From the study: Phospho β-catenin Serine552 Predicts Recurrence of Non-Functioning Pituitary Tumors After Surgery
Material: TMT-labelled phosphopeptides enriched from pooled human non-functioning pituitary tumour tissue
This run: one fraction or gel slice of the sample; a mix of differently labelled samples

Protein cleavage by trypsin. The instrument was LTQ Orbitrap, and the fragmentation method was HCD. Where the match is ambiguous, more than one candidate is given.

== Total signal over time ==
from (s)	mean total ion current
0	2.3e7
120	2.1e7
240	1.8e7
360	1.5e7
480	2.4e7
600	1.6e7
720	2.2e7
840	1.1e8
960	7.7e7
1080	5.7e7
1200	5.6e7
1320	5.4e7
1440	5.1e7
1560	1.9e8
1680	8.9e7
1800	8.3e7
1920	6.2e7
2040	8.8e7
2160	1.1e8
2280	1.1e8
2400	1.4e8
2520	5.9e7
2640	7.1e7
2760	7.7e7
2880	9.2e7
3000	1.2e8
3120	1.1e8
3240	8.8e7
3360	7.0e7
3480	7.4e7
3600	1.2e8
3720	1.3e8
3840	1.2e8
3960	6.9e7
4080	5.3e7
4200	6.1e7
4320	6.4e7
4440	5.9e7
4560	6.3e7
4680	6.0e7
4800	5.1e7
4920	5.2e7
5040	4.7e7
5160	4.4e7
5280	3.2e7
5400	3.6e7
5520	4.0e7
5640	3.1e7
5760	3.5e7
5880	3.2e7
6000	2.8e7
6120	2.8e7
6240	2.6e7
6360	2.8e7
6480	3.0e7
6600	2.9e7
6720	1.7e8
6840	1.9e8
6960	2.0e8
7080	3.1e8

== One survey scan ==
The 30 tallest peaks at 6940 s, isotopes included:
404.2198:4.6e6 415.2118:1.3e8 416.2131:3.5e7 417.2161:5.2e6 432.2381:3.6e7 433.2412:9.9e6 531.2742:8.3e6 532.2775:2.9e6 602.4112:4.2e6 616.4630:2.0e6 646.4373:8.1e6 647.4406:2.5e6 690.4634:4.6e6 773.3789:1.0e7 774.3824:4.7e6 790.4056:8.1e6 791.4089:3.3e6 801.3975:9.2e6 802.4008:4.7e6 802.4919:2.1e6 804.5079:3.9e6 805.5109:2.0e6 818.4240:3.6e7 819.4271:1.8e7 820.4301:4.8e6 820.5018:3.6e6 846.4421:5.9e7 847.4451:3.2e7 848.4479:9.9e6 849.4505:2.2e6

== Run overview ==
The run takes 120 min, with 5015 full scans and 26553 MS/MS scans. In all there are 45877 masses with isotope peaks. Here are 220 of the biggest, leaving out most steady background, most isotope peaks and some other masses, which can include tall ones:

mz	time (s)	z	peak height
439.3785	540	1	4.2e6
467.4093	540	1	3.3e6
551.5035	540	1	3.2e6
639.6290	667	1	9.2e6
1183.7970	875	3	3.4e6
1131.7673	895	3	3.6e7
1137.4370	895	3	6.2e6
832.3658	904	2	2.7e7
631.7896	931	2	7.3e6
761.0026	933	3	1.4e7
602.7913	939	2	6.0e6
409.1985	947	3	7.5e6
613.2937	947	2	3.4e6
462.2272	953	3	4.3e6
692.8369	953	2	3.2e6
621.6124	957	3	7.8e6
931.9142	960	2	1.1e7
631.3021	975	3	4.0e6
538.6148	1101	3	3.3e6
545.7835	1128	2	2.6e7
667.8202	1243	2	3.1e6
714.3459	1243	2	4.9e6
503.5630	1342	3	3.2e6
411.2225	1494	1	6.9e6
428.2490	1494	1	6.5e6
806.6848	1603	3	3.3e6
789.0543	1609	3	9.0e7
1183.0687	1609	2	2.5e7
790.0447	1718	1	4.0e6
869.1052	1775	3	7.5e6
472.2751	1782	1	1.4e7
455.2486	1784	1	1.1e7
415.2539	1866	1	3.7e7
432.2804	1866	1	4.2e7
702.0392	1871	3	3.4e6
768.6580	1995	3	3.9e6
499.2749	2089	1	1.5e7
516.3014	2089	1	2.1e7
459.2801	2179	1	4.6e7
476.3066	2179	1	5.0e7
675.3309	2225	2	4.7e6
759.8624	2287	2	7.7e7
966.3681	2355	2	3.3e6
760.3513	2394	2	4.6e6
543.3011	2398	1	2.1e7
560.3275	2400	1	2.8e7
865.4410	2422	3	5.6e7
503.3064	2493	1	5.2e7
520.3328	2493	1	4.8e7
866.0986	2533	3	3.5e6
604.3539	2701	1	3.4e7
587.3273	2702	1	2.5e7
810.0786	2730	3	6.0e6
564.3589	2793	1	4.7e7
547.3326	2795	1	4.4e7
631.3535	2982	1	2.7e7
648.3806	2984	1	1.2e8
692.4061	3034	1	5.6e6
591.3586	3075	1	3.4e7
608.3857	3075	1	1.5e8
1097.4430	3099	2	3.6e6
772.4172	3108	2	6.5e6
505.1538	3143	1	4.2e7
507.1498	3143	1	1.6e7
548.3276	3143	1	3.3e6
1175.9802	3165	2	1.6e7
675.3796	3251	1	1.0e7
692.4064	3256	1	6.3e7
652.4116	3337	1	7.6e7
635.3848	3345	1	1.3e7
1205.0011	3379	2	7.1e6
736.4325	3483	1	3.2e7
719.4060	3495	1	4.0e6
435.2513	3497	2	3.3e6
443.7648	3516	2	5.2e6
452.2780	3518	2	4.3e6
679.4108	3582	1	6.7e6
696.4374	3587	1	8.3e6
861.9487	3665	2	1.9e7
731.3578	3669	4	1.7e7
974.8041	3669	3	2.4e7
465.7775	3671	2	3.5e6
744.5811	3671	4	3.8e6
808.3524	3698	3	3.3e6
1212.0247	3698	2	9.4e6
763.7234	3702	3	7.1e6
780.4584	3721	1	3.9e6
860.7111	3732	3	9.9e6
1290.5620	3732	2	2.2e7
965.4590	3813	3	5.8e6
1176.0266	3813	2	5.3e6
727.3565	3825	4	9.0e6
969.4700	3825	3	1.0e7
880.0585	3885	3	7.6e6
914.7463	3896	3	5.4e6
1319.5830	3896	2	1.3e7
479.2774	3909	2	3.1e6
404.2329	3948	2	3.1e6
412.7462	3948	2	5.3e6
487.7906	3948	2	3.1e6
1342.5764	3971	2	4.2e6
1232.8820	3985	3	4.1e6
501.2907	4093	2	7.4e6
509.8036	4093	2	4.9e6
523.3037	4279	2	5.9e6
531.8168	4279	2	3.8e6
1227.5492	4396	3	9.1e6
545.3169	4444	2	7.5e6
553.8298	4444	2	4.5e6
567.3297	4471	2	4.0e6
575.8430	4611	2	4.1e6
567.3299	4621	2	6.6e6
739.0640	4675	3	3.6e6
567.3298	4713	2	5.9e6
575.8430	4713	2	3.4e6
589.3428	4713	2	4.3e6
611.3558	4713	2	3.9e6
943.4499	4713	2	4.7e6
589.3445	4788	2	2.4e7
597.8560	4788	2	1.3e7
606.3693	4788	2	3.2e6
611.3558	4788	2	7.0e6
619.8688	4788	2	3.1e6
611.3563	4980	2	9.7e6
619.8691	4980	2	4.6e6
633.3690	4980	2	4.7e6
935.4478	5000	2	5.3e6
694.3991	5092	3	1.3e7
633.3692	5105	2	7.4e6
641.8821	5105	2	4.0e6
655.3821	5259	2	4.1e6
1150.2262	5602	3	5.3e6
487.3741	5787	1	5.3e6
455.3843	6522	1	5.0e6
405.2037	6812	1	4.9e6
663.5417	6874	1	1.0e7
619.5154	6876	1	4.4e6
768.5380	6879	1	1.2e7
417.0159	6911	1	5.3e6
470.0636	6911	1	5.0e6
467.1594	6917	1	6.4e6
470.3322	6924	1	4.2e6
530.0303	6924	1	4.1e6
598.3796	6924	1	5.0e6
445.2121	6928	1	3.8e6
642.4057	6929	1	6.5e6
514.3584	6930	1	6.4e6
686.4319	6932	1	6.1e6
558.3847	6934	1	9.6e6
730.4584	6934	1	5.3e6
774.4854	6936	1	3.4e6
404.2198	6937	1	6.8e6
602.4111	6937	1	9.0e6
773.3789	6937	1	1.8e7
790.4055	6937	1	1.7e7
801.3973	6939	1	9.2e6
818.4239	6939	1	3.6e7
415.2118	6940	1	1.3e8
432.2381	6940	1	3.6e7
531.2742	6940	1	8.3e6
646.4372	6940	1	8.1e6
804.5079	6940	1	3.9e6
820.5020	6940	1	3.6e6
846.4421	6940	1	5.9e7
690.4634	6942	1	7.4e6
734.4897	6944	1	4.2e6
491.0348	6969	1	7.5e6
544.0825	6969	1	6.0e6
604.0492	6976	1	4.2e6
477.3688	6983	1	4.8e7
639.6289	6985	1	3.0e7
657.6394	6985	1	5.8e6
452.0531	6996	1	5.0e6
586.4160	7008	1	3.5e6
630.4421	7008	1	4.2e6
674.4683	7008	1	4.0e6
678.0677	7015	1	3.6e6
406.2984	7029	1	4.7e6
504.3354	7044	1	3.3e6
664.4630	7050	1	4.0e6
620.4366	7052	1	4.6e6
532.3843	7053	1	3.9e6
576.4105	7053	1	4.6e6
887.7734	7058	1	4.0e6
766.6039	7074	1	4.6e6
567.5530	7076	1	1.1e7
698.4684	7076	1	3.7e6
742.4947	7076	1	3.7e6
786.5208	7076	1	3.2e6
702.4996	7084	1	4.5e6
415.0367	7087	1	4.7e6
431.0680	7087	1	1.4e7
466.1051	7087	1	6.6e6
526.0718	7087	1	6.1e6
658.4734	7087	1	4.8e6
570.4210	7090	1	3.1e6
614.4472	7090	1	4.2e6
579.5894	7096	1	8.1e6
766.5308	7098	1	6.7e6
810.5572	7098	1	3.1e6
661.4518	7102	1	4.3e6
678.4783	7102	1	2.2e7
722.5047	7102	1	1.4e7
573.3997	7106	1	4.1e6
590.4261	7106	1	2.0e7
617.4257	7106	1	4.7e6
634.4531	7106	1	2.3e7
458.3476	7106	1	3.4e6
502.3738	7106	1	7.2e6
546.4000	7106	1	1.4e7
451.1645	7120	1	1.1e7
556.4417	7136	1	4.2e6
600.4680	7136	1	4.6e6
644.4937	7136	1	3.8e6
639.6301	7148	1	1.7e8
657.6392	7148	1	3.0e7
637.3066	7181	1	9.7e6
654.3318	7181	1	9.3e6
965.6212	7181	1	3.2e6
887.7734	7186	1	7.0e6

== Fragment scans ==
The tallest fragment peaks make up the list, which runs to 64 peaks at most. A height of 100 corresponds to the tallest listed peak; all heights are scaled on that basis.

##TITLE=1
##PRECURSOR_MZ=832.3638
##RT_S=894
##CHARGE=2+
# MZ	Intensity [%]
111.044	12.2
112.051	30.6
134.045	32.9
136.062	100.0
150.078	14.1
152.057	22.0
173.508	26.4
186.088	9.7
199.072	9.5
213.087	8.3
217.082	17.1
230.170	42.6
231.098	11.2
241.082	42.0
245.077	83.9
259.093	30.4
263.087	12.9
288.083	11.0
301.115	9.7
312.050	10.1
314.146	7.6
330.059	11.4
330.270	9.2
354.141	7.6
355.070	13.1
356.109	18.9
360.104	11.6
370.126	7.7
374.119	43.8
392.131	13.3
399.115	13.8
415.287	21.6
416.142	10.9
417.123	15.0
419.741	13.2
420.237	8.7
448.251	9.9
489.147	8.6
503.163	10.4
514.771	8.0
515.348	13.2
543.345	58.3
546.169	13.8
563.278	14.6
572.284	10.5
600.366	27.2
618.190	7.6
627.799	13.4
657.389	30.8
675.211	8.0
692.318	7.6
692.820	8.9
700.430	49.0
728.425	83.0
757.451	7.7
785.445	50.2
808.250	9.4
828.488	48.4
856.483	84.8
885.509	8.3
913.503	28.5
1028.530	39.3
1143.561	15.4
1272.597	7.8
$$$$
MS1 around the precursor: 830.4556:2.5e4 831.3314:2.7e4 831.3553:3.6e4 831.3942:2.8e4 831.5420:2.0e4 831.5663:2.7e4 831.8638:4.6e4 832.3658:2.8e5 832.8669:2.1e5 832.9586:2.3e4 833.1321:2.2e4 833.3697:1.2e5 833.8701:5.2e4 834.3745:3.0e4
Marked peaks: y1 = 134.05, internal-GQ = 186.09, tag ion = 230.17, internal-EE-28 = 231.10, internal-EE-18 = 241.08, y2-18 = 245.08, internal-EE = 259.09, y2 = 263.09, internal-GDD = 288.08, internal-GAGD = 301.12, internal-QGGA = 314.15, a1 = 330.27, internal-DDE = 360.10, y3-18 = 374.12, y3 = 392.13, b2 = 415.29, internal-GDDE = 417.12, b8-18^2+ = 419.74, b8-17^2+ = 420.24, b9-18^2+ = 448.25, internal-DDEE = 489.15, y4-18 = 503.16, b10^2+ = 514.77, a3 = 515.35, b3 = 543.35, b11-18^2+ = 563.28, b11^2+ = 572.28, b4 = 600.37, y5-18 = 618.19, b12-18^2+ = 627.80, b5 = 657.39, b13-18^2+ = 692.32, b13-17^2+ = 692.82, a6 = 700.43, b6 = 728.43, a7 = 757.45, b7 = 785.45, y7 = 808.25, a8 = 828.49, b8 = 856.48, a9 = 885.51, b9 = 913.50, b10 = 1028.53, b11 = 1143.56, b12 = 1272.60
Match: K[+229.1629]GQGGAGAGDDEEED
Confidence: 0.99
From: Small ribosomal subunit protein uS4 (RPS9, P46781)

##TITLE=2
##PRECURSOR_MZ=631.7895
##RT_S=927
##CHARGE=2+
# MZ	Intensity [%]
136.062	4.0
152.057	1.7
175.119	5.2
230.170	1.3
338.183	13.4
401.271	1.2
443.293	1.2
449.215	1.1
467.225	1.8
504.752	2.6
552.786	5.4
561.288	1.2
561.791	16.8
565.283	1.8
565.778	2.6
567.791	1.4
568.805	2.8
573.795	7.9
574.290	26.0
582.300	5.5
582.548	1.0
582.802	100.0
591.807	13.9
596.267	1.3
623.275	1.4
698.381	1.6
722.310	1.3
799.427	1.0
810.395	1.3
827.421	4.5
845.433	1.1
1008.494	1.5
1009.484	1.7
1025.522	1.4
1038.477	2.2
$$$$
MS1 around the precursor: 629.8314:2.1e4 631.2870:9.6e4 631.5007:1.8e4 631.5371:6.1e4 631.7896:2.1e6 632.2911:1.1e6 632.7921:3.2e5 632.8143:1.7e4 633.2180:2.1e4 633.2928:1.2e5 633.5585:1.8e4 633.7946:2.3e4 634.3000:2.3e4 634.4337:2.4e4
Marked peaks: y1 = 175.12, tag ion = 230.17, y2 = 338.18, b2 = 443.29, y3-18 = 449.22, y3 = 467.23, prec-98^2+ = 582.80, y4 = 596.27, prec-17^2+ = 623.28, b5-98 = 698.38, y6-98 = 722.31, b6-98 = 827.42
Match: [+229.1629]-GRGS[+79.9663]EEYR
Confidence: 0.99
From: Secretogranin-1 (CHGB, P05060)

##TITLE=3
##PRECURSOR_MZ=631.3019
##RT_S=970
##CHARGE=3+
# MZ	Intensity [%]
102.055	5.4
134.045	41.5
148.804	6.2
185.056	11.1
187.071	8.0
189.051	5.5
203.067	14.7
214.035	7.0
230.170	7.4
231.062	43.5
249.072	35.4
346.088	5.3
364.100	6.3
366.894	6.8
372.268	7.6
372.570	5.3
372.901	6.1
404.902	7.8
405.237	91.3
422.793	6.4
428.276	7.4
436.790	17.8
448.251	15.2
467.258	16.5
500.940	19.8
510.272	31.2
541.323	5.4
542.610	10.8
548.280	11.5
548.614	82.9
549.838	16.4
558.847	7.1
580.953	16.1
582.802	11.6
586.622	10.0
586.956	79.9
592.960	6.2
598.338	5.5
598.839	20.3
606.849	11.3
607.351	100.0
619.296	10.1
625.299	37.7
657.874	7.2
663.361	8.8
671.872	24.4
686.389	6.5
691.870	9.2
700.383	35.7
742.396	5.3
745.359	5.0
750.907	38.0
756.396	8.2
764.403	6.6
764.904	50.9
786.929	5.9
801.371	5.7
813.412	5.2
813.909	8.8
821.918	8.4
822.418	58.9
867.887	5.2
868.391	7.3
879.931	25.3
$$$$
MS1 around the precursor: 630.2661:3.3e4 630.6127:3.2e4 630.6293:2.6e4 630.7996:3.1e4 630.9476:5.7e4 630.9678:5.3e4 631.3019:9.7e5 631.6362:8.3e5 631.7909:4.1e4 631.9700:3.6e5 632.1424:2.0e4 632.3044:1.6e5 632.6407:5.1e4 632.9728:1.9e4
Marked peaks: E immonium = 102.06, y1 = 134.05, internal-EG = 187.07, tag ion = 230.17, y2-18 = 231.06, y2 = 249.07, y3-18 = 346.09, y3 = 364.10, b2^2+ = 372.27, b3-17^2+ = 428.28, b3^2+ = 436.79, b5-17^2+ = 541.32, b5^2+ = 549.84, b6-17^2+ = 598.84, b6^2+ = 607.35, prec-18^3+ = 625.30, b7-17^2+ = 663.36, b7^2+ = 671.87, b8-17^2+ = 691.87, b8^2+ = 700.38, b9-17^2+ = 756.40, b9^2+ = 764.90, b10-18^2+ = 813.41, b10-17^2+ = 813.91, b10^2+ = 822.42, b11^2+ = 879.93
Match: [+229.1629]-K[+229.1629]REPEDEGEDDD
Confidence: 0.99
From: Acidic leucine-rich nuclear phosphoprotein 32 family member A (ANP32A, P39687)

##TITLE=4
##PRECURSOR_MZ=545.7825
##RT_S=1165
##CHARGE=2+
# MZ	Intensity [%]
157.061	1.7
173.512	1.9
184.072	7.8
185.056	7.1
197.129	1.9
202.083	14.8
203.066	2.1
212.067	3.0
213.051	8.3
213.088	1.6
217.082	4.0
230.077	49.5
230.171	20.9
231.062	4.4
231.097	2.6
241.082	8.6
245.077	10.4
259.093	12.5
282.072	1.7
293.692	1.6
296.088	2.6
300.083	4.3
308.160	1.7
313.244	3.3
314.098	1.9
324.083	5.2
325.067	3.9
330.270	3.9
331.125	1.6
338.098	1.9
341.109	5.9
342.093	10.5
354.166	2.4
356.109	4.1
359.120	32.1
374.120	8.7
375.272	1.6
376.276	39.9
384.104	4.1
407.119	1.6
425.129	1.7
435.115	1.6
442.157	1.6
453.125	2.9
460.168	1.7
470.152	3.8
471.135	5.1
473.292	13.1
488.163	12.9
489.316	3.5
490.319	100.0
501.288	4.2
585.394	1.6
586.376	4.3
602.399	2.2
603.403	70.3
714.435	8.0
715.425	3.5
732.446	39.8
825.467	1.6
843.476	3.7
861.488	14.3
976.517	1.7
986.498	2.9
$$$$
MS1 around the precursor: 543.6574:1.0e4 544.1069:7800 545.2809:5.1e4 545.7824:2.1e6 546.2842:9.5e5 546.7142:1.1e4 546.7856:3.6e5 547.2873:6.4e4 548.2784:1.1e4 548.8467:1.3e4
Marked peaks: a2 = 202.08, b2-18 = 212.07, b2-17 = 213.05, internal-DE-28 = 217.08, b2 = 230.08, tag ion = 230.17, internal-EE-28 = 231.10, internal-EE-18 = 241.08, internal-DE = 245.08, internal-EE = 259.09, a3 = 331.13, b3-18 = 341.11, b3-17 = 342.09, internal-DEE-18 = 356.11, b3 = 359.12, internal-DEE = 374.12, y1 = 376.28, a4 = 460.17, b4-18 = 470.15, b4-17 = 471.14, y2-17 = 473.29, b4 = 488.16, y2 = 490.32, y3-18 = 585.39, y3-17 = 586.38, y3 = 603.40, y4-18 = 714.44, y4-17 = 715.43, y4 = 732.45, y5-18 = 843.48, y5 = 861.49, y6 = 976.52
Match: NDEELNK[+229.1629]
Confidence: 0.99
From: Histone H2A type 1-A (H2AC1, Q96QV6) (or a close relative)

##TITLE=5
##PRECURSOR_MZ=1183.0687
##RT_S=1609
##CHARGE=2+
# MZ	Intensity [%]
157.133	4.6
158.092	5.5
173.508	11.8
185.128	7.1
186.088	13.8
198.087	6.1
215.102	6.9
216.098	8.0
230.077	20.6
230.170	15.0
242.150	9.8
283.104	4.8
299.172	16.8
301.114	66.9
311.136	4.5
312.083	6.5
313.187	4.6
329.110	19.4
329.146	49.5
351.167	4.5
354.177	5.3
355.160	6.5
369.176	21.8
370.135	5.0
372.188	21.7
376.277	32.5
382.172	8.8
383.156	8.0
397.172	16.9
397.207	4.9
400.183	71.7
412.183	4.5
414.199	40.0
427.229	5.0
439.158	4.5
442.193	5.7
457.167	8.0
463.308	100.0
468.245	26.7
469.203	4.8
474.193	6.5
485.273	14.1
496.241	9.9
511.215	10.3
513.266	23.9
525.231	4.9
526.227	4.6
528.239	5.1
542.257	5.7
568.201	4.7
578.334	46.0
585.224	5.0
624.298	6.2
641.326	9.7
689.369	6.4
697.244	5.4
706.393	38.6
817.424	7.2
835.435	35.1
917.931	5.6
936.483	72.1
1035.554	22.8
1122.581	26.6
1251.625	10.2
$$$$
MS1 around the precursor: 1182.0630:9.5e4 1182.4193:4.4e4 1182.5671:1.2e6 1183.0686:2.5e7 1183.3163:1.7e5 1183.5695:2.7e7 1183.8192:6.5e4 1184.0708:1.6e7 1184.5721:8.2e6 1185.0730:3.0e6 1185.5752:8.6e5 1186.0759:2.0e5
Marked peaks: internal-AL-28 = 157.13, internal-NA-28 = 158.09, internal-AL = 185.13, internal-NA = 186.09, internal-QS-18 = 198.09, b2 = 215.10, internal-QS = 216.10, internal-DN = 230.08, tag ion = 230.17, internal-LQ = 242.15, internal-NAL = 299.17, internal-DNA = 301.11, b3-18 = 311.14, internal-ALQ = 313.19, b3 = 329.15, a4 = 372.19, y1 = 376.28, b4-18 = 382.17, b4-17 = 383.16, b4 = 400.18, internal-DNAL = 414.20, internal-NALQ = 427.23, y2 = 463.31, a5 = 485.27, b5-17 = 496.24, b5 = 513.27, y3 = 578.33, b6-17 = 624.30, b6 = 641.33, y4-17 = 689.37, y4 = 706.39, y5-18 = 817.42, y5 = 835.44, y15-18^2+ = 917.93, y6 = 936.48, y7 = 1035.55, y8 = 1122.58, y9 = 1251.63
Match: VDNALQSGNSQESVTEQDSK[+229.1629]
Confidence: 0.99
From: Immunoglobulin kappa constant (IGKC, P01834) (or a close relative)

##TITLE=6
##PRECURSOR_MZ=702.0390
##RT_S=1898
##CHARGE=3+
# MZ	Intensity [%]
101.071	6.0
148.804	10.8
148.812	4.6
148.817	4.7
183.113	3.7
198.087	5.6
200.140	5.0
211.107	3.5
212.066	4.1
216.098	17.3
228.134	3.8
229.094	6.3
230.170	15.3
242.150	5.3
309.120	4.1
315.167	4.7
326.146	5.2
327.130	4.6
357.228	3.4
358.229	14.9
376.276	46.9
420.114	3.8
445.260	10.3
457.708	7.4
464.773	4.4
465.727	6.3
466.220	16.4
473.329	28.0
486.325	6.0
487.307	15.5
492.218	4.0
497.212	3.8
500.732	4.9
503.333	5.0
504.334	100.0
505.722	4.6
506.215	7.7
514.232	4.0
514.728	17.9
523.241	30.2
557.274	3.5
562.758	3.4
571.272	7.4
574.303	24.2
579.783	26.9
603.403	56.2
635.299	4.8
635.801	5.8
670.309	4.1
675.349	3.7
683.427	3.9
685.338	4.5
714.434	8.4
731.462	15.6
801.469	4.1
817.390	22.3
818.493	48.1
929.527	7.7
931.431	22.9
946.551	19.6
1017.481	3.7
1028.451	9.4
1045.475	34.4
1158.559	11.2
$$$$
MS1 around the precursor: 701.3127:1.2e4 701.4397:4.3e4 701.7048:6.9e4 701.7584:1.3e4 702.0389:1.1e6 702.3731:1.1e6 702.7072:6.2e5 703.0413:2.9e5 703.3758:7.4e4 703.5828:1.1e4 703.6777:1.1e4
Marked peaks: Q immonium = 101.07, internal-QS-18 = 198.09, internal-NL-28 = 200.14, internal-QS = 216.10, internal-NL = 228.13, internal-NN = 229.09, tag ion = 230.17, internal-LQ = 242.15, internal-SQV = 315.17, b1 = 358.23, y1 = 376.28, b2 = 445.26, y6-18^2+ = 464.77, y2-18 = 486.33, y2-17 = 487.31, y2 = 504.33, b3-17 = 557.27, b3 = 574.30, y3 = 603.40, b4-18 = 685.34, y4-17 = 714.43, y4 = 731.46, y5-17 = 801.47, b5 = 817.39, y5 = 818.49, y6-17 = 929.53, b6 = 931.43, y6 = 946.55, a7 = 1017.48, b7-17 = 1028.45, b7 = 1045.48, b8 = 1158.56
Match: [+229.1629]-QSEENNNLQSQVQK[+229.1629]
Confidence: 0.99
From: Isoform 2 of Retrotransposon-derived protein PEG10 (PEG10, Q86TG7-2) (or a close relative)

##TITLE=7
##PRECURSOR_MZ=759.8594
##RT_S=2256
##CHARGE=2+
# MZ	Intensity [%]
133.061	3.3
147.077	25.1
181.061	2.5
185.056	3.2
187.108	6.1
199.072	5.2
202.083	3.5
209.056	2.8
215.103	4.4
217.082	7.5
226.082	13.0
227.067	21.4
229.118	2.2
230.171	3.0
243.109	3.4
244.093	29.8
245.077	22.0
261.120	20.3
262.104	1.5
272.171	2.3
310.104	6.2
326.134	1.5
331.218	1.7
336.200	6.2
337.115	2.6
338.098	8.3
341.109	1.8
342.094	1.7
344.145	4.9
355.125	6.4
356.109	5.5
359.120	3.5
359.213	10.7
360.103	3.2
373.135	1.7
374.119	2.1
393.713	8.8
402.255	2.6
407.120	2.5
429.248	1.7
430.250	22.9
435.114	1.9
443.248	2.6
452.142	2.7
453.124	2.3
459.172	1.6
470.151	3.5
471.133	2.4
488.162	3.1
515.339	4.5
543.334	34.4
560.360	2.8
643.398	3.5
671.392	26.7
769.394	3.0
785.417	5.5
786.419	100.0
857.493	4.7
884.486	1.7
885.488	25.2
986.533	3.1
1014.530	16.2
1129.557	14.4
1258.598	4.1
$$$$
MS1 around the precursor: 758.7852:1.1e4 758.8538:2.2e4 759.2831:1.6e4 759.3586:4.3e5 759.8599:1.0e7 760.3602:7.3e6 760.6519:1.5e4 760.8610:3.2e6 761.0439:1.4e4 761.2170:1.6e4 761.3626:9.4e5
Marked peaks: y1 = 147.08, internal-DV-28 = 187.11, internal-DV = 215.10, internal-ED-28 = 217.08, internal-ED-18 = 227.07, internal-VE = 229.12, tag ion = 230.17, y2-18 = 243.11, y2-17 = 244.09, internal-ED = 245.08, y2 = 261.12, internal-DVE-18 = 326.13, a1 = 331.22, internal-DEN-18 = 341.11, internal-DVE = 344.15, internal-EDE-18 = 356.11, internal-DEN = 359.12, b1 = 359.21, y3-17 = 373.14, internal-EDE = 374.12, a2 = 402.26, b2 = 430.25, internal-DVED = 459.17, y4-17 = 488.16, a3 = 515.34, b3 = 543.33, a4 = 643.40, b4 = 671.39, b5-17 = 769.39, b5 = 786.42, a6 = 857.49, b6 = 885.49, a7 = 986.53, b7 = 1014.53, b8 = 1129.56, b9 = 1258.60
Match: [+229.1629]-EALQDVEDENQ
Confidence: 0.99
From: 14-3-3 protein epsilon (YWHAE, P62258)

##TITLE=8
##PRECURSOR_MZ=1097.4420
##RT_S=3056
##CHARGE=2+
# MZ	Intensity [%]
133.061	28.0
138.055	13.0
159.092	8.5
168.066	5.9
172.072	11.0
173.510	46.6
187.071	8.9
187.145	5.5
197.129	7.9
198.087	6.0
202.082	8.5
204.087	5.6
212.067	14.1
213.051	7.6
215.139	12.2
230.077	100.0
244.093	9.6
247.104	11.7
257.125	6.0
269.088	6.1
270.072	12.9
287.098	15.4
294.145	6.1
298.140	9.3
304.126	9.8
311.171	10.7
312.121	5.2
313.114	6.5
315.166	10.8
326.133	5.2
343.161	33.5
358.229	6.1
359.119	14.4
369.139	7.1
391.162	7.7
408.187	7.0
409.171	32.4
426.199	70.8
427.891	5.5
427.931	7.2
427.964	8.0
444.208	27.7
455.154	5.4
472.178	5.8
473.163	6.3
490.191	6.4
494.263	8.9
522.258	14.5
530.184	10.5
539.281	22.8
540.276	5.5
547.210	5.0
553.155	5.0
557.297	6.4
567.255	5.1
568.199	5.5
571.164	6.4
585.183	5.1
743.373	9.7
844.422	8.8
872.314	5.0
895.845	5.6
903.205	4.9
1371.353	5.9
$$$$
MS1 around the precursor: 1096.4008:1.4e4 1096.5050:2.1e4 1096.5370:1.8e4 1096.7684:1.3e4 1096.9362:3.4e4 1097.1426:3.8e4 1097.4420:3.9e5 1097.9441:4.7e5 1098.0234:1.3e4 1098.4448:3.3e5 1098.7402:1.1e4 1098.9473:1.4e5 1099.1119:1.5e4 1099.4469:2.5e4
Marked peaks: y1 = 133.06, W immonium = 159.09, internal-GN = 172.07, internal-GE = 187.07, internal-LT-28 = 187.15, internal-LT-18 = 197.13, a2 = 202.08, b2-18 = 212.07, b2-17 = 213.05, internal-LT = 215.14, b2 = 230.08, internal-DQ = 244.09, y2 = 247.10, internal-QQ = 257.13, y3-17 = 287.10, y3 = 304.13, a3 = 315.17, b3-17 = 326.13, b3 = 343.16, internal-QDD = 359.12, b4-18 = 426.20, b4 = 444.21, y5-18 = 472.18, y5-17 = 473.16, y5 = 490.19, y6-17 = 530.18, b5-18 = 539.28, y6 = 547.21, b5 = 557.30, b6 = 743.37, b7 = 844.42
Match: DNLTLWTSDQQDDDGGEGNN
Confidence: 0.99
From: 14-3-3 protein gamma (YWHAG, P61981)

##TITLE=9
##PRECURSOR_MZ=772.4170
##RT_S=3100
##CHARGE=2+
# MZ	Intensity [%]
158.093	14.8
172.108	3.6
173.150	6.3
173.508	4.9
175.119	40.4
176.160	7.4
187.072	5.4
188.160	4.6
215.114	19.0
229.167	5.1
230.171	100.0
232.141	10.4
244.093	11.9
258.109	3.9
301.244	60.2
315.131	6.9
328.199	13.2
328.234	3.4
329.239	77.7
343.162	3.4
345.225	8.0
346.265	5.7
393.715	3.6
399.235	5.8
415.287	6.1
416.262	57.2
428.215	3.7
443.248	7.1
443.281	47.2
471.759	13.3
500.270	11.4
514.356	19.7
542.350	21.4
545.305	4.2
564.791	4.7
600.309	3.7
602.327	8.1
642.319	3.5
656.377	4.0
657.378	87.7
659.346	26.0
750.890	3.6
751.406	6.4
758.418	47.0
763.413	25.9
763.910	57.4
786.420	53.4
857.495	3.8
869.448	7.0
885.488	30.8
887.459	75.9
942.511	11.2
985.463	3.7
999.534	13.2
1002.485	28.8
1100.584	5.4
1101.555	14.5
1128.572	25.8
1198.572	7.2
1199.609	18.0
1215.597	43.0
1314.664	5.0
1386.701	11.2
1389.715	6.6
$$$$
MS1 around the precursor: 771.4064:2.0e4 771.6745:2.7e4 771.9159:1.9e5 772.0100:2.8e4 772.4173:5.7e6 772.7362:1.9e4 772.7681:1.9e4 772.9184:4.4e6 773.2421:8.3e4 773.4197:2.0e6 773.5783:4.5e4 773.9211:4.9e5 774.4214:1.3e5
Marked peaks: y1-17 = 158.09, y1 = 175.12, internal-GE = 187.07, y2-17 = 215.11, tag ion = 230.17, y2 = 232.14, internal-GGE = 244.09, internal-GEA = 258.11, a1 = 301.24, internal-GGEA = 315.13, y3-17 = 328.20, b1 = 329.24, internal-EVGG = 343.16, y3 = 345.23, y4-17 = 399.24, a2 = 415.29, y4 = 416.26, b2 = 443.28, a3 = 514.36, b3 = 542.35, y5 = 545.31, y6 = 602.33, y7-17 = 642.32, b4 = 657.38, y7 = 659.35, y8 = 758.42, prec-18^2+ = 763.41, prec-17^2+ = 763.91, b5 = 786.42, a6 = 857.50, y9-18 = 869.45, b6 = 885.49, y9 = 887.46, b7 = 942.51, y10-17 = 985.46, b8 = 999.53, y10 = 1002.49, a9 = 1100.58, y11 = 1101.56, b9 = 1128.57, y12-17 = 1198.57, b10 = 1199.61, y12 = 1215.60
Match: [+229.1629]-VNVDEVGGEALGR
Confidence: 0.99
From: Hemoglobin subunit beta (HBB, P68871) (or a close relative)

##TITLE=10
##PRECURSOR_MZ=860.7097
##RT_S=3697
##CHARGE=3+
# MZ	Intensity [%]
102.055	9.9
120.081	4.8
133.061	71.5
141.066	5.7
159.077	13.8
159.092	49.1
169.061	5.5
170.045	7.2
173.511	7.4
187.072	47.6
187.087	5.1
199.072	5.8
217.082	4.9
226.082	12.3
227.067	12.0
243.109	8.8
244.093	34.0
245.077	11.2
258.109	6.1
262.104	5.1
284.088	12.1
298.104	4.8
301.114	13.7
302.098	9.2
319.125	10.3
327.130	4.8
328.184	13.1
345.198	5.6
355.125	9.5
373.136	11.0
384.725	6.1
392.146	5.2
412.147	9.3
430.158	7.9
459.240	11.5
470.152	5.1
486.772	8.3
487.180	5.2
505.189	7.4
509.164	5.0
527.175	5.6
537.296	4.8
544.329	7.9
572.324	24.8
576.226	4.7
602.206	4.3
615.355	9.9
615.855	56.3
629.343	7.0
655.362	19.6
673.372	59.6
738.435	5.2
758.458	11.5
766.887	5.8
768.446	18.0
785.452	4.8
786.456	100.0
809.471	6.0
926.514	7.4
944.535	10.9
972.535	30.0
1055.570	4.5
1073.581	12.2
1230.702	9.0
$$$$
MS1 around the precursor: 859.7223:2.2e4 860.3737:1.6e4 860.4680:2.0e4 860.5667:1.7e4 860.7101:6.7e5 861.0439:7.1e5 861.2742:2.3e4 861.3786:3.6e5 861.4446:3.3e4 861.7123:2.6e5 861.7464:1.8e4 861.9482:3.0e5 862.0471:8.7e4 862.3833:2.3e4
Marked peaks: E immonium = 102.06, y1 = 133.06, internal-EG-28 = 159.08, W immonium = 159.09, internal-EG-18 = 169.06, internal-EG = 187.07, internal-SE-18 = 199.07, internal-SE = 217.08, internal-NQ = 243.11, y2-18 = 244.09, y2-17 = 245.08, internal-AGE = 258.11, y2 = 262.10, y3-18 = 301.11, y3-17 = 302.10, y3 = 319.13, b1 = 345.20, internal-EGDA = 373.14, y4-18 = 430.16, b2 = 459.24, y5-18 = 487.18, y5 = 505.19, a3 = 544.33, b3 = 572.32, y6 = 576.23, b4-18 = 655.36, b4 = 673.37, a5 = 758.46, b5-18 = 768.45, b5 = 786.46, a6 = 944.54, b6 = 972.54, b7-18 = 1055.57, b7 = 1073.58
Match: [+229.1629]-DNLTLWTSENQGDEGDAGEGEN
Confidence: 0.99
From: 14-3-3 protein beta/alpha (YWHAB, P31946)

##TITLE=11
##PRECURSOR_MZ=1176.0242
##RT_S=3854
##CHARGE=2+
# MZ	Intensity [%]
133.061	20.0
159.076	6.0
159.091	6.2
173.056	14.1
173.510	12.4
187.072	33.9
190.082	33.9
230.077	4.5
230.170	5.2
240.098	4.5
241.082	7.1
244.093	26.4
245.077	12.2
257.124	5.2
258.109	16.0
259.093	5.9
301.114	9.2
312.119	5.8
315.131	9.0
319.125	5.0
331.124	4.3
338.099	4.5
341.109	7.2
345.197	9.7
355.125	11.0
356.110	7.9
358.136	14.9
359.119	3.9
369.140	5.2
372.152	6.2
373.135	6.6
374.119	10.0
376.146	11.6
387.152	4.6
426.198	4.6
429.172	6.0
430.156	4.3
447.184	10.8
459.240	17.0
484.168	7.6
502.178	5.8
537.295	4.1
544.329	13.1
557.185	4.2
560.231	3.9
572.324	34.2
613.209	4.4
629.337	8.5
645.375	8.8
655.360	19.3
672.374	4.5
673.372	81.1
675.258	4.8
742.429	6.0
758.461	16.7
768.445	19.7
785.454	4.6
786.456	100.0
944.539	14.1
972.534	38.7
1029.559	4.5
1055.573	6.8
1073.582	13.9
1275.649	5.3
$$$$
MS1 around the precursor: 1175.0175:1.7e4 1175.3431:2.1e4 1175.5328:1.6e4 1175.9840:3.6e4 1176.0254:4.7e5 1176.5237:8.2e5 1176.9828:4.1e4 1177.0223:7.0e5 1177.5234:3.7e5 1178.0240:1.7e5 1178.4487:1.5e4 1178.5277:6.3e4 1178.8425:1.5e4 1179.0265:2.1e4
Marked peaks: y1 = 133.06, internal-GE-28 = 159.08, W immonium = 159.09, y2-17 = 173.06, internal-GE = 187.07, y2 = 190.08, tag ion = 230.17, internal-EAG-18 = 240.10, internal-EE-18 = 241.08, internal-DQ = 244.09, internal-DE = 245.08, internal-QQ = 257.12, internal-EAG = 258.11, internal-EE = 259.09, y3-18 = 301.11, internal-AGEG = 315.13, y3 = 319.13, internal-SDQ = 331.12, b1 = 345.20, internal-QDE-18 = 355.13, internal-DEE-18 = 356.11, y4-18 = 358.14, y4-17 = 359.12, internal-DQQ = 372.15, internal-QDE = 373.14, internal-DEE = 374.12, y4 = 376.15, internal-EEAG = 387.15, y5-18 = 429.17, y5-17 = 430.16, y5 = 447.18, b2 = 459.24, internal-QDEE = 502.18, a3 = 544.33, b3 = 572.32, a4 = 645.38, b4-18 = 655.36, b4 = 673.37, a5 = 758.46, b5-18 = 768.45, b5 = 786.46, a6 = 944.54, b6 = 972.53, b7-18 = 1055.57, b7 = 1073.58, b9 = 1275.65
Match: [+229.1629]-DNLTLWTSDQQDEEAGEGN
Confidence: 0.99
From: 14-3-3 protein eta (YWHAH, Q04917)

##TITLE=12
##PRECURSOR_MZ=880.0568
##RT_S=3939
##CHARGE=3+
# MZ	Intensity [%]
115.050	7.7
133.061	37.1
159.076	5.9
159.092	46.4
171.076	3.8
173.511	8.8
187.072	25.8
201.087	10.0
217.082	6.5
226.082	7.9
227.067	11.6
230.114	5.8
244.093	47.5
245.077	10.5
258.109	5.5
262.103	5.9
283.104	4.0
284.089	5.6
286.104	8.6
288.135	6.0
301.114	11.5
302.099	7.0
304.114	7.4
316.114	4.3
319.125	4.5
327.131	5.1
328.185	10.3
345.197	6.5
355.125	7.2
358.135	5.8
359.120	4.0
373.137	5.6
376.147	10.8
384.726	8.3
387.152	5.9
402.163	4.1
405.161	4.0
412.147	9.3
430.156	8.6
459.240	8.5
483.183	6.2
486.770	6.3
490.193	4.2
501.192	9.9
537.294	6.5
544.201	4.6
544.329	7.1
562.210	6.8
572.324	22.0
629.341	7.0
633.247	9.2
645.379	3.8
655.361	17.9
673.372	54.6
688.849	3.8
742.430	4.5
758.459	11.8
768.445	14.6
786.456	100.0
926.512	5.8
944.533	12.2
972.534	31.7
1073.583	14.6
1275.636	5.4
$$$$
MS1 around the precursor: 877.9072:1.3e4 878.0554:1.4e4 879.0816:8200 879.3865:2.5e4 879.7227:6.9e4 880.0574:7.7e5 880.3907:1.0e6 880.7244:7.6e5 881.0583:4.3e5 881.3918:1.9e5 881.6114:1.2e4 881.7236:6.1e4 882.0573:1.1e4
Marked peaks: y1-18 = 115.05, y1 = 133.06, internal-GE-28 = 159.08, W immonium = 159.09, internal-GE = 187.07, internal-EA = 201.09, internal-DT = 217.08, internal-TQ = 230.11, y2-18 = 244.09, y2-17 = 245.08, internal-EAG = 258.11, y2 = 262.10, internal-TSD-18 = 286.10, internal-WT = 288.14, y3-18 = 301.11, y3-17 = 302.10, internal-TSD = 304.11, internal-DEA = 316.11, y3 = 319.13, b1 = 345.20, y4-18 = 358.14, y4-17 = 359.12, internal-GDEA = 373.14, y4 = 376.15, internal-EAGE = 387.15, internal-DTQG = 402.16, internal-TSDT = 405.16, internal-QGDE = 430.16, b2 = 459.24, internal-WTSD = 490.19, y6-18 = 544.20, a3 = 544.33, y6 = 562.21, b3 = 572.32, y7 = 633.25, a4 = 645.38, b4-18 = 655.36, b4 = 673.37, a5 = 758.46, b5-18 = 768.45, b5 = 786.46, b6 = 972.53, b7 = 1073.58, b9 = 1275.64
Match: [+229.1629]-DNLTLWTSDTQGDEAEAGEGGEN
Confidence: 0.99
From: 14-3-3 protein zeta/delta (YWHAZ, P63104)

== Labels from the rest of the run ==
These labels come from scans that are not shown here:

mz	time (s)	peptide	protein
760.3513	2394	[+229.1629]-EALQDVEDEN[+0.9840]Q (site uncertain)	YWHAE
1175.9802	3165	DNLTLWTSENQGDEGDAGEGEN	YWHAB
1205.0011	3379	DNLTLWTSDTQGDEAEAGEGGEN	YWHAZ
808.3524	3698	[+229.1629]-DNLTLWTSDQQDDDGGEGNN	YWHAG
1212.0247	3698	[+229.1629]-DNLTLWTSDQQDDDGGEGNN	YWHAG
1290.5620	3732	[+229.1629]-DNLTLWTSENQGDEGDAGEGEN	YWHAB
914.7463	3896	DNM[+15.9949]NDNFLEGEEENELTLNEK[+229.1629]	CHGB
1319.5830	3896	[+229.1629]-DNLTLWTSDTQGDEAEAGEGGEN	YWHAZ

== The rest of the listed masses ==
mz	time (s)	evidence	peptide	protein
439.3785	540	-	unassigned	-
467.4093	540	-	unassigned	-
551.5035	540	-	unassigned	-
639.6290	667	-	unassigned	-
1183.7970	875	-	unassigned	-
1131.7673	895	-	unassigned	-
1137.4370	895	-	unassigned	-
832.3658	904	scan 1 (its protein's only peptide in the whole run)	K[+229.1629]GQGGAGAGDDEEED	RPS9 (rests on one peptide)
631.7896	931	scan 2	[+229.1629]-GRGS[+79.9663]EEYR	CHGB
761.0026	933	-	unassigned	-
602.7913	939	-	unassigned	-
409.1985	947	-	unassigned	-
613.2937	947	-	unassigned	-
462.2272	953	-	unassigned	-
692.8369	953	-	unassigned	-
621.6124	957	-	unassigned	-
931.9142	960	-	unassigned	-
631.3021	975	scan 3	[+229.1629]-K[+229.1629]REPEDEGEDDD	ANP32A
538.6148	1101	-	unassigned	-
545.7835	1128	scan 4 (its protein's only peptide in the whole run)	NDEELNK[+229.1629]	H2AC1 (or a close relative) (rests on one peptide)
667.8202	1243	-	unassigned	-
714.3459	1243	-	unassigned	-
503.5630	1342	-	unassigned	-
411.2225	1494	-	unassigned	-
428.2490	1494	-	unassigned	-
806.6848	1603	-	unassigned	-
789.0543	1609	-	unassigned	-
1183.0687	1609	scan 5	VDNALQSGNSQESVTEQDSK[+229.1629]	IGKC (or a close relative)
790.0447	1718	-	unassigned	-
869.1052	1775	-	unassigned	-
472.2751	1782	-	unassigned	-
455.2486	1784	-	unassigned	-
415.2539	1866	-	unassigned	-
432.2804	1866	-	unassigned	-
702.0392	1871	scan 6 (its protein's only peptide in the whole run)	[+229.1629]-QSEENNNLQSQVQK[+229.1629]	PEG10 (or a close relative) (rests on one peptide)
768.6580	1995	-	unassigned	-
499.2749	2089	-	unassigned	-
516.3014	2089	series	likely an ethoxylated polymer, in a series 44.026 Da apart in neutral mass	-
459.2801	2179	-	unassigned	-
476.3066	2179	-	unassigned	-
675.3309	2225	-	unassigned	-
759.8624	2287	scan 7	[+229.1629]-EALQDVEDENQ	YWHAE
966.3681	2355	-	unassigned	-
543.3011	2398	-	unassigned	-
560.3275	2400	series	likely an ethoxylated polymer, in a series 44.026 Da apart in neutral mass	-
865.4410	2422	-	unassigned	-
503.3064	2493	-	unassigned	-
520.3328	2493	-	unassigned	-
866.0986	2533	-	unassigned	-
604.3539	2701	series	likely an ethoxylated polymer, in a series 44.026 Da apart in neutral mass	-
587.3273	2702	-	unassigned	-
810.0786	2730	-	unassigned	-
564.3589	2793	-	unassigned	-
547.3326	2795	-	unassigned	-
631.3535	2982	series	likely an ethoxylated polymer, in a series 44.026 Da apart in neutral mass	-
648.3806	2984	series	likely an ethoxylated polymer, in a series 44.026 Da apart in neutral mass	-
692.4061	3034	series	likely an ethoxylated polymer, in a series 44.026 Da apart in neutral mass	-
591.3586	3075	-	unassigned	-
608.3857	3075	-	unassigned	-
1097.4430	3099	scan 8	DNLTLWTSDQQDDDGGEGNN	YWHAG
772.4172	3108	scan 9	[+229.1629]-VNVDEVGGEALGR	HBB (or a close relative)
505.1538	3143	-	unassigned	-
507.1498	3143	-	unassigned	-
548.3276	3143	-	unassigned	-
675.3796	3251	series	likely an ethoxylated polymer, in a series 44.026 Da apart in neutral mass	-
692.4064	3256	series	likely an ethoxylated polymer, in a series 44.026 Da apart in neutral mass	-
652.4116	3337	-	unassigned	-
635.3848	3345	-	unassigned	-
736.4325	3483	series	likely an ethoxylated polymer, in a series 44.026 Da apart in neutral mass	-
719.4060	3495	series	likely an ethoxylated polymer, in a series 44.026 Da apart in neutral mass	-
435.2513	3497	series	likely an ethoxylated polymer, in a series 44.026 Da apart in neutral mass	-
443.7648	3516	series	likely an ethoxylated polymer, in a series 44.026 Da apart in neutral mass	-
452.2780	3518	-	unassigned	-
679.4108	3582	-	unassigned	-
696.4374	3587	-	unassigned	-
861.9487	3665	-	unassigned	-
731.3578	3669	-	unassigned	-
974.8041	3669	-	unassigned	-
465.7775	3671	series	likely an ethoxylated polymer, in a series 44.026 Da apart in neutral mass	-
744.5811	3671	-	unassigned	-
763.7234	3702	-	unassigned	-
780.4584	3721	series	likely an ethoxylated polymer, in a series 44.026 Da apart in neutral mass	-
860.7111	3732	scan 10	[+229.1629]-DNLTLWTSENQGDEGDAGEGEN	YWHAB
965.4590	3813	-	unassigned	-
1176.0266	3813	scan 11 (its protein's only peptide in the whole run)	[+229.1629]-DNLTLWTSDQQDEEAGEGN	YWHAH (rests on one peptide)
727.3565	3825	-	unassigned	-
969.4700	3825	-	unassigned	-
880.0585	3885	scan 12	[+229.1629]-DNLTLWTSDTQGDEAEAGEGGEN	YWHAZ
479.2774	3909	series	likely an ethoxylated polymer, in a series 44.026 Da apart in neutral mass	-
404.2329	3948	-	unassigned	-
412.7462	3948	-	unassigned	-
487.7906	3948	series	likely an ethoxylated polymer, in a series 44.026 Da apart in neutral mass	-
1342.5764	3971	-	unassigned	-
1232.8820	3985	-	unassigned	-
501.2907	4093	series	likely an ethoxylated polymer, in a series 44.026 Da apart in neutral mass	-
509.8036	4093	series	likely an ethoxylated polymer, in a series 44.026 Da apart in neutral mass	-
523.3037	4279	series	likely an ethoxylated polymer, in a series 44.026 Da apart in neutral mass	-
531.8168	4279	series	likely an ethoxylated polymer, in a series 44.026 Da apart in neutral mass	-
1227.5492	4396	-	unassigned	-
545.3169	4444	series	likely an ethoxylated polymer, in a series 44.026 Da apart in neutral mass	-
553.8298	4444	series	likely an ethoxylated polymer, in a series 44.026 Da apart in neutral mass	-
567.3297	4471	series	likely an ethoxylated polymer, in a series 44.026 Da apart in neutral mass	-
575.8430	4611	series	likely an ethoxylated polymer, in a series 44.026 Da apart in neutral mass	-
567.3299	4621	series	likely an ethoxylated polymer, in a series 44.026 Da apart in neutral mass	-
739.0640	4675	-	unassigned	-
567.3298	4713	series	likely an ethoxylated polymer, in a series 44.026 Da apart in neutral mass	-
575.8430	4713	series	likely an ethoxylated polymer, in a series 44.026 Da apart in neutral mass	-
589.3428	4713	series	likely an ethoxylated polymer, in a series 44.026 Da apart in neutral mass	-
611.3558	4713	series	likely an ethoxylated polymer, in a series 44.026 Da apart in neutral mass	-
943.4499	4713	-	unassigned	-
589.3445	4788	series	likely an ethoxylated polymer, in a series 44.026 Da apart in neutral mass	-
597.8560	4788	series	likely an ethoxylated polymer, in a series 44.026 Da apart in neutral mass	-
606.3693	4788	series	likely an ethoxylated polymer, in a series 44.026 Da apart in neutral mass	-
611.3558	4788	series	likely an ethoxylated polymer, in a series 44.026 Da apart in neutral mass	-
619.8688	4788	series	likely an ethoxylated polymer, in a series 44.026 Da apart in neutral mass	-
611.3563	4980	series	likely an ethoxylated polymer, in a series 44.026 Da apart in neutral mass	-
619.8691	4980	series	likely an ethoxylated polymer, in a series 44.026 Da apart in neutral mass	-
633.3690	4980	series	likely an ethoxylated polymer, in a series 44.026 Da apart in neutral mass	-
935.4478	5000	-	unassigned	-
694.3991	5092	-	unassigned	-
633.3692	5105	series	likely an ethoxylated polymer, in a series 44.026 Da apart in neutral mass	-
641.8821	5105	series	likely an ethoxylated polymer, in a series 44.026 Da apart in neutral mass	-
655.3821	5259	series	likely an ethoxylated polymer, in a series 44.026 Da apart in neutral mass	-
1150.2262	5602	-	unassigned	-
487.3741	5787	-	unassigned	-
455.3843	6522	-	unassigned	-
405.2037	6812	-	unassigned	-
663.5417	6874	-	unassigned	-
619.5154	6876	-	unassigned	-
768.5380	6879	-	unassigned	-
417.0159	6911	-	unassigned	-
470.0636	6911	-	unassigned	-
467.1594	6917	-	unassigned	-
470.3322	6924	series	likely an ethoxylated polymer, in a series 44.026 Da apart in neutral mass	-
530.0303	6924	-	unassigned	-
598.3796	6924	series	likely an ethoxylated polymer, in a series 44.026 Da apart in neutral mass	-
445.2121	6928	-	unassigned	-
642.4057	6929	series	likely an ethoxylated polymer, in a series 44.026 Da apart in neutral mass	-
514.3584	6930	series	likely an ethoxylated polymer, in a series 44.026 Da apart in neutral mass	-
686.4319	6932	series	likely an ethoxylated polymer, in a series 44.026 Da apart in neutral mass	-
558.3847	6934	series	likely an ethoxylated polymer, in a series 44.026 Da apart in neutral mass	-
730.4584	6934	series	likely an ethoxylated polymer, in a series 44.026 Da apart in neutral mass	-
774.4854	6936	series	likely an ethoxylated polymer, in a series 44.026 Da apart in neutral mass	-
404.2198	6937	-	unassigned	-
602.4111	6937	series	likely an ethoxylated polymer, in a series 44.026 Da apart in neutral mass	-
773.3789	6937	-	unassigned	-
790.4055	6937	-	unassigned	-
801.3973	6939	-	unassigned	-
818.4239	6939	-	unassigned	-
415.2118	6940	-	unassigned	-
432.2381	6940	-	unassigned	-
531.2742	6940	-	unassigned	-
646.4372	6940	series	likely an ethoxylated polymer, in a series 44.026 Da apart in neutral mass	-
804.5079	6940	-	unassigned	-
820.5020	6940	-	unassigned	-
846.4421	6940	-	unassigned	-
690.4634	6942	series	likely an ethoxylated polymer, in a series 44.026 Da apart in neutral mass	-
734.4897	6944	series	likely an ethoxylated polymer, in a series 44.026 Da apart in neutral mass	-
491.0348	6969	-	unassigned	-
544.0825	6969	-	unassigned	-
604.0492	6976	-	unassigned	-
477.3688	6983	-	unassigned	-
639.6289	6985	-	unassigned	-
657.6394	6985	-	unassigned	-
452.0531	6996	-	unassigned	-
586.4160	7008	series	likely an ethoxylated polymer, in a series 44.026 Da apart in neutral mass	-
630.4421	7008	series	likely an ethoxylated polymer, in a series 44.026 Da apart in neutral mass	-
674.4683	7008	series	likely an ethoxylated polymer, in a series 44.026 Da apart in neutral mass	-
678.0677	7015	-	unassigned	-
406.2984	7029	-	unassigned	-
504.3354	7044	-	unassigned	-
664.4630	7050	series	likely an ethoxylated polymer, in a series 44.026 Da apart in neutral mass	-
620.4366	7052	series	likely an ethoxylated polymer, in a series 44.026 Da apart in neutral mass	-
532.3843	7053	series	likely an ethoxylated polymer, in a series 44.026 Da apart in neutral mass	-
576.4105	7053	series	likely an ethoxylated polymer, in a series 44.026 Da apart in neutral mass	-
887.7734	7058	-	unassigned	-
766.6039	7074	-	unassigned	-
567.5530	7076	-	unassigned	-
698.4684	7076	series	likely an ethoxylated polymer, in a series 44.026 Da apart in neutral mass	-
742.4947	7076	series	likely an ethoxylated polymer, in a series 44.026 Da apart in neutral mass	-
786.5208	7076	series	likely an ethoxylated polymer, in a series 44.026 Da apart in neutral mass	-
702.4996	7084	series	likely an ethoxylated polymer, in a series 44.026 Da apart in neutral mass	-
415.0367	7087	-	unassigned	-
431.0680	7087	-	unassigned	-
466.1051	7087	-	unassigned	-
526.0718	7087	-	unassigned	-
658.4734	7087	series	likely an ethoxylated polymer, in a series 44.026 Da apart in neutral mass	-
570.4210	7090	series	likely an ethoxylated polymer, in a series 44.026 Da apart in neutral mass	-
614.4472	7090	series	likely an ethoxylated polymer, in a series 44.026 Da apart in neutral mass	-
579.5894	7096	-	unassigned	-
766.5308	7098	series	likely an ethoxylated polymer, in a series 44.026 Da apart in neutral mass	-
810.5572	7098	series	likely an ethoxylated polymer, in a series 44.026 Da apart in neutral mass	-
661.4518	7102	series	likely an ethoxylated polymer, in a series 44.026 Da apart in neutral mass	-
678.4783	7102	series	likely an ethoxylated polymer, in a series 44.026 Da apart in neutral mass	-
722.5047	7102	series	likely an ethoxylated polymer, in a series 44.026 Da apart in neutral mass	-
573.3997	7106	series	likely an ethoxylated polymer, in a series 44.026 Da apart in neutral mass	-
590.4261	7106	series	likely an ethoxylated polymer, in a series 44.026 Da apart in neutral mass	-
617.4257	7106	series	likely an ethoxylated polymer, in a series 44.026 Da apart in neutral mass	-
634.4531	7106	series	likely an ethoxylated polymer, in a series 44.026 Da apart in neutral mass	-
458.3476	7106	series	likely an ethoxylated polymer, in a series 44.026 Da apart in neutral mass	-
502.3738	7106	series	likely an ethoxylated polymer, in a series 44.026 Da apart in neutral mass	-
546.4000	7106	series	likely an ethoxylated polymer, in a series 44.026 Da apart in neutral mass	-
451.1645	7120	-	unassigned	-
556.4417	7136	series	likely an ethoxylated polymer, in a series 44.026 Da apart in neutral mass	-
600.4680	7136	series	likely an ethoxylated polymer, in a series 44.026 Da apart in neutral mass	-
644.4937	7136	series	likely an ethoxylated polymer, in a series 44.026 Da apart in neutral mass	-
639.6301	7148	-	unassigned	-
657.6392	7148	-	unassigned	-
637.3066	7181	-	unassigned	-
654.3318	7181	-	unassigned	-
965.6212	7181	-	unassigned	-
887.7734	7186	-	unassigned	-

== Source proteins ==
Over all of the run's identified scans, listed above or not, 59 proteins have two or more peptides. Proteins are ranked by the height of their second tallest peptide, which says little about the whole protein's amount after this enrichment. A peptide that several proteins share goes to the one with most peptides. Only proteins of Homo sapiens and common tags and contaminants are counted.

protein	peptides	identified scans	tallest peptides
Secretogranin-1 (CHGB, P05060)	17	48	7.3e6 5.4e6 1.9e6
Hemoglobin subunit beta (HBB, P68871)	2	7	6.5e6 2.0e6
Serine/arginine repetitive matrix protein 1 (SRRM1, Q8IYB3)	6	11	2.5e6 1.5e6 1.2e6
14-3-3 protein epsilon (YWHAE, P62258)	7	35	7.7e7 1.2e6 1.1e6
14-3-3 protein beta/alpha (YWHAB, P31946)	4	18	2.2e7 5.9e5 2.4e5
Chromogranin-A (CHGA, P10645)	8	14	4.4e5 4.3e5 3.9e5
Serine/arginine-rich splicing factor 7 (SRSF7, Q16629)	2	2	4.5e5 4.0e5
Fibrinogen alpha chain (FGA, P02671)	6	8	7.9e5 3.6e5 2.4e5
Serine/arginine repetitive matrix protein 2 (SRRM2, Q9UQ35)	7	8	1.6e6 3.1e5 0
Secretogranin-2 (SCG2, P13521)	2	2	1.1e6 2.8e5
14-3-3 protein zeta/delta (YWHAZ, P63104)	3	53	1.3e7 2.0e5 7.1e4
Complement C3 (C3, P01024)	2	2	1.5e6 1.7e5
Apoptotic chromatin condensation inducer in the nucleus (ACIN1, Q9UKV3)	2	4	6.6e5 1.5e5
Clathrin heavy chain 1 (CLTC, Q00610)	2	3	2.8e5 1.5e5
Albumin (ALB, P02768)	9	9	2.4e5 1.4e5 1.2e5
Nuclear ubiquitous casein and cyclin-dependent kinase substrate 1 (NUCKS1, Q9H1E3)	5	7	2.9e5 1.4e5 8.5e4
Hemoglobin subunit alpha (HBA1, P69905)	2	3	1.2e6 1.4e5
Collagen alpha-3(VI) chain (COL6A3, P12111)	4	8	2.1e6 1.3e5 3.9e4
Alpha-internexin (INA, Q16352)	2	4	1.9e5 1.3e5
Myosin-10 (MYH10, P35580)	3	3	5.7e5 1.3e5 0
Neurosecretory protein VGF (VGF, O15240)	3	11	1.7e5 1.2e5 1.2e5
28 kDa heat- and acid-stable phosphoprotein (PDAP1, Q13442)	2	5	5.6e5 1.2e5
Serine protease 1 (PRSS1, P00760, Bos taurus), a common contaminant	3	3	1.3e5 1.2e5 3.2e4
Bcl-2-associated transcription factor 1 (BCLAF1, Q9NYF8)	3	6	1.6e5 1.1e5 6.7e4
Histone H1.4 (H1-4, P10412) (or a close relative)	2	2	1.6e6 1.1e5
U1 small nuclear ribonucleoprotein 70 kDa (SNRNP70, P08621)	2	7	7.5e5 1.0e5
Spectrin beta chain, non-erythrocytic 1 (SPTBN1, Q01082)	2	2	2.1e5 9.8e4
Immunoglobulin kappa constant (IGKC, P01834) (or a close relative)	3	69	2.5e7 9.4e4 5.6e4
X-ray repair cross-complementing protein 5 (XRCC5, P13010)	2	3	9.8e4 9.0e4
Cytoplasmic dynein 1 heavy chain 1 (DYNC1H1, Q14204)	2	3	1.2e5 8.2e4
Apolipoprotein A-I (APOA1, P02647)	3	6	1.5e5 8.0e4 3.2e4
Complement C4-B (C4B, P0C0L5) (or a close relative)	2	2	7.3e4 7.2e4
Phosphatidylinositol 4-kinase type 2-alpha (PI4K2A, Q9BTU6)	2	3	7.9e4 7.0e4
Transformer-2 protein homolog alpha (TRA2A, Q13595)	3	4	4.1e5 6.5e4 0
Nuclear mitotic apparatus protein 1 (NUMA1, Q14980)	2	2	6.5e4 6.4e4
Fibrinogen beta chain (FGB, P02675)	2	5	2.4e5 5.7e4
Acidic leucine-rich nuclear phosphoprotein 32 family member A (ANP32A, P39687)	2	2	4.0e6 5.3e4
Serotransferrin (TF, P02787)	2	2	6.4e4 5.3e4
Sarcoplasmic reticulum histidine-rich calcium-binding protein (HRC, P23327)	2	2	1.0e5 5.2e4
Exosome complex exonuclease RRP44 (DIS3, Q9Y2L1)	2	4	3.2e5 4.6e4
Myosin-11 (MYH11, P35749)	3	6	3.3e5 4.5e4 0
Prelamin-A/C (LMNA, P02545)	2	5	7.7e4 4.4e4
Collagen alpha-1(VI) chain (COL6A1, P12109)	2	2	2.4e5 4.1e4
Membrane-associated progesterone receptor component 1 (PGRMC1, O00264)	2	4	2.5e5 3.2e4
14-3-3 protein gamma (YWHAG, P61981)	3	12	9.4e6 0 0
Microtubule-associated protein 1B (MAP1B, P46821)	3	9	0 0 0
Tubulin beta-4B chain (TUBB4B, P68371) (or a close relative)	2	6	5.1e5 0
Keratin, type I cytoskeletal 18 (KRT18, P05783)	2	6	3.0e5 0
Myristoylated alanine-rich C-kinase substrate (MARCKS, P29966)	2	5	1.6e5 0
RNA-binding protein 10 (RBM10, P98175)	2	5	2.4e5 0
Plectin (PLEC, Q15149)	2	4	1.5e5 0
ATPase WRNIP1 (WRNIP1, Q96S55)	2	4	1.9e5 0
Neural proliferation differentiation and control protein 1 (NPDC1, Q9NQX5)	2	3	5.3e4 0
General transcription factor II-I (GTF2I, P78347)	2	3	1.8e6 0
TP53-binding protein 1 (TP53BP1, Q12888)	2	2	1.3e5 0
Nuclear receptor coactivator 5 (NCOA5, Q9HCD5)	2	2	7.6e5 0
Protein IWS1 homolog (IWS1, Q96ST2)	2	2	7.5e4 0
Tether containing UBX domain for GLUT4 (ASPSCR1, Q9BZE9)	2	2	1.3e5 0
Polypyrimidine tract-binding protein 1 (PTBP1, P26599)	2	2	1.2e5 0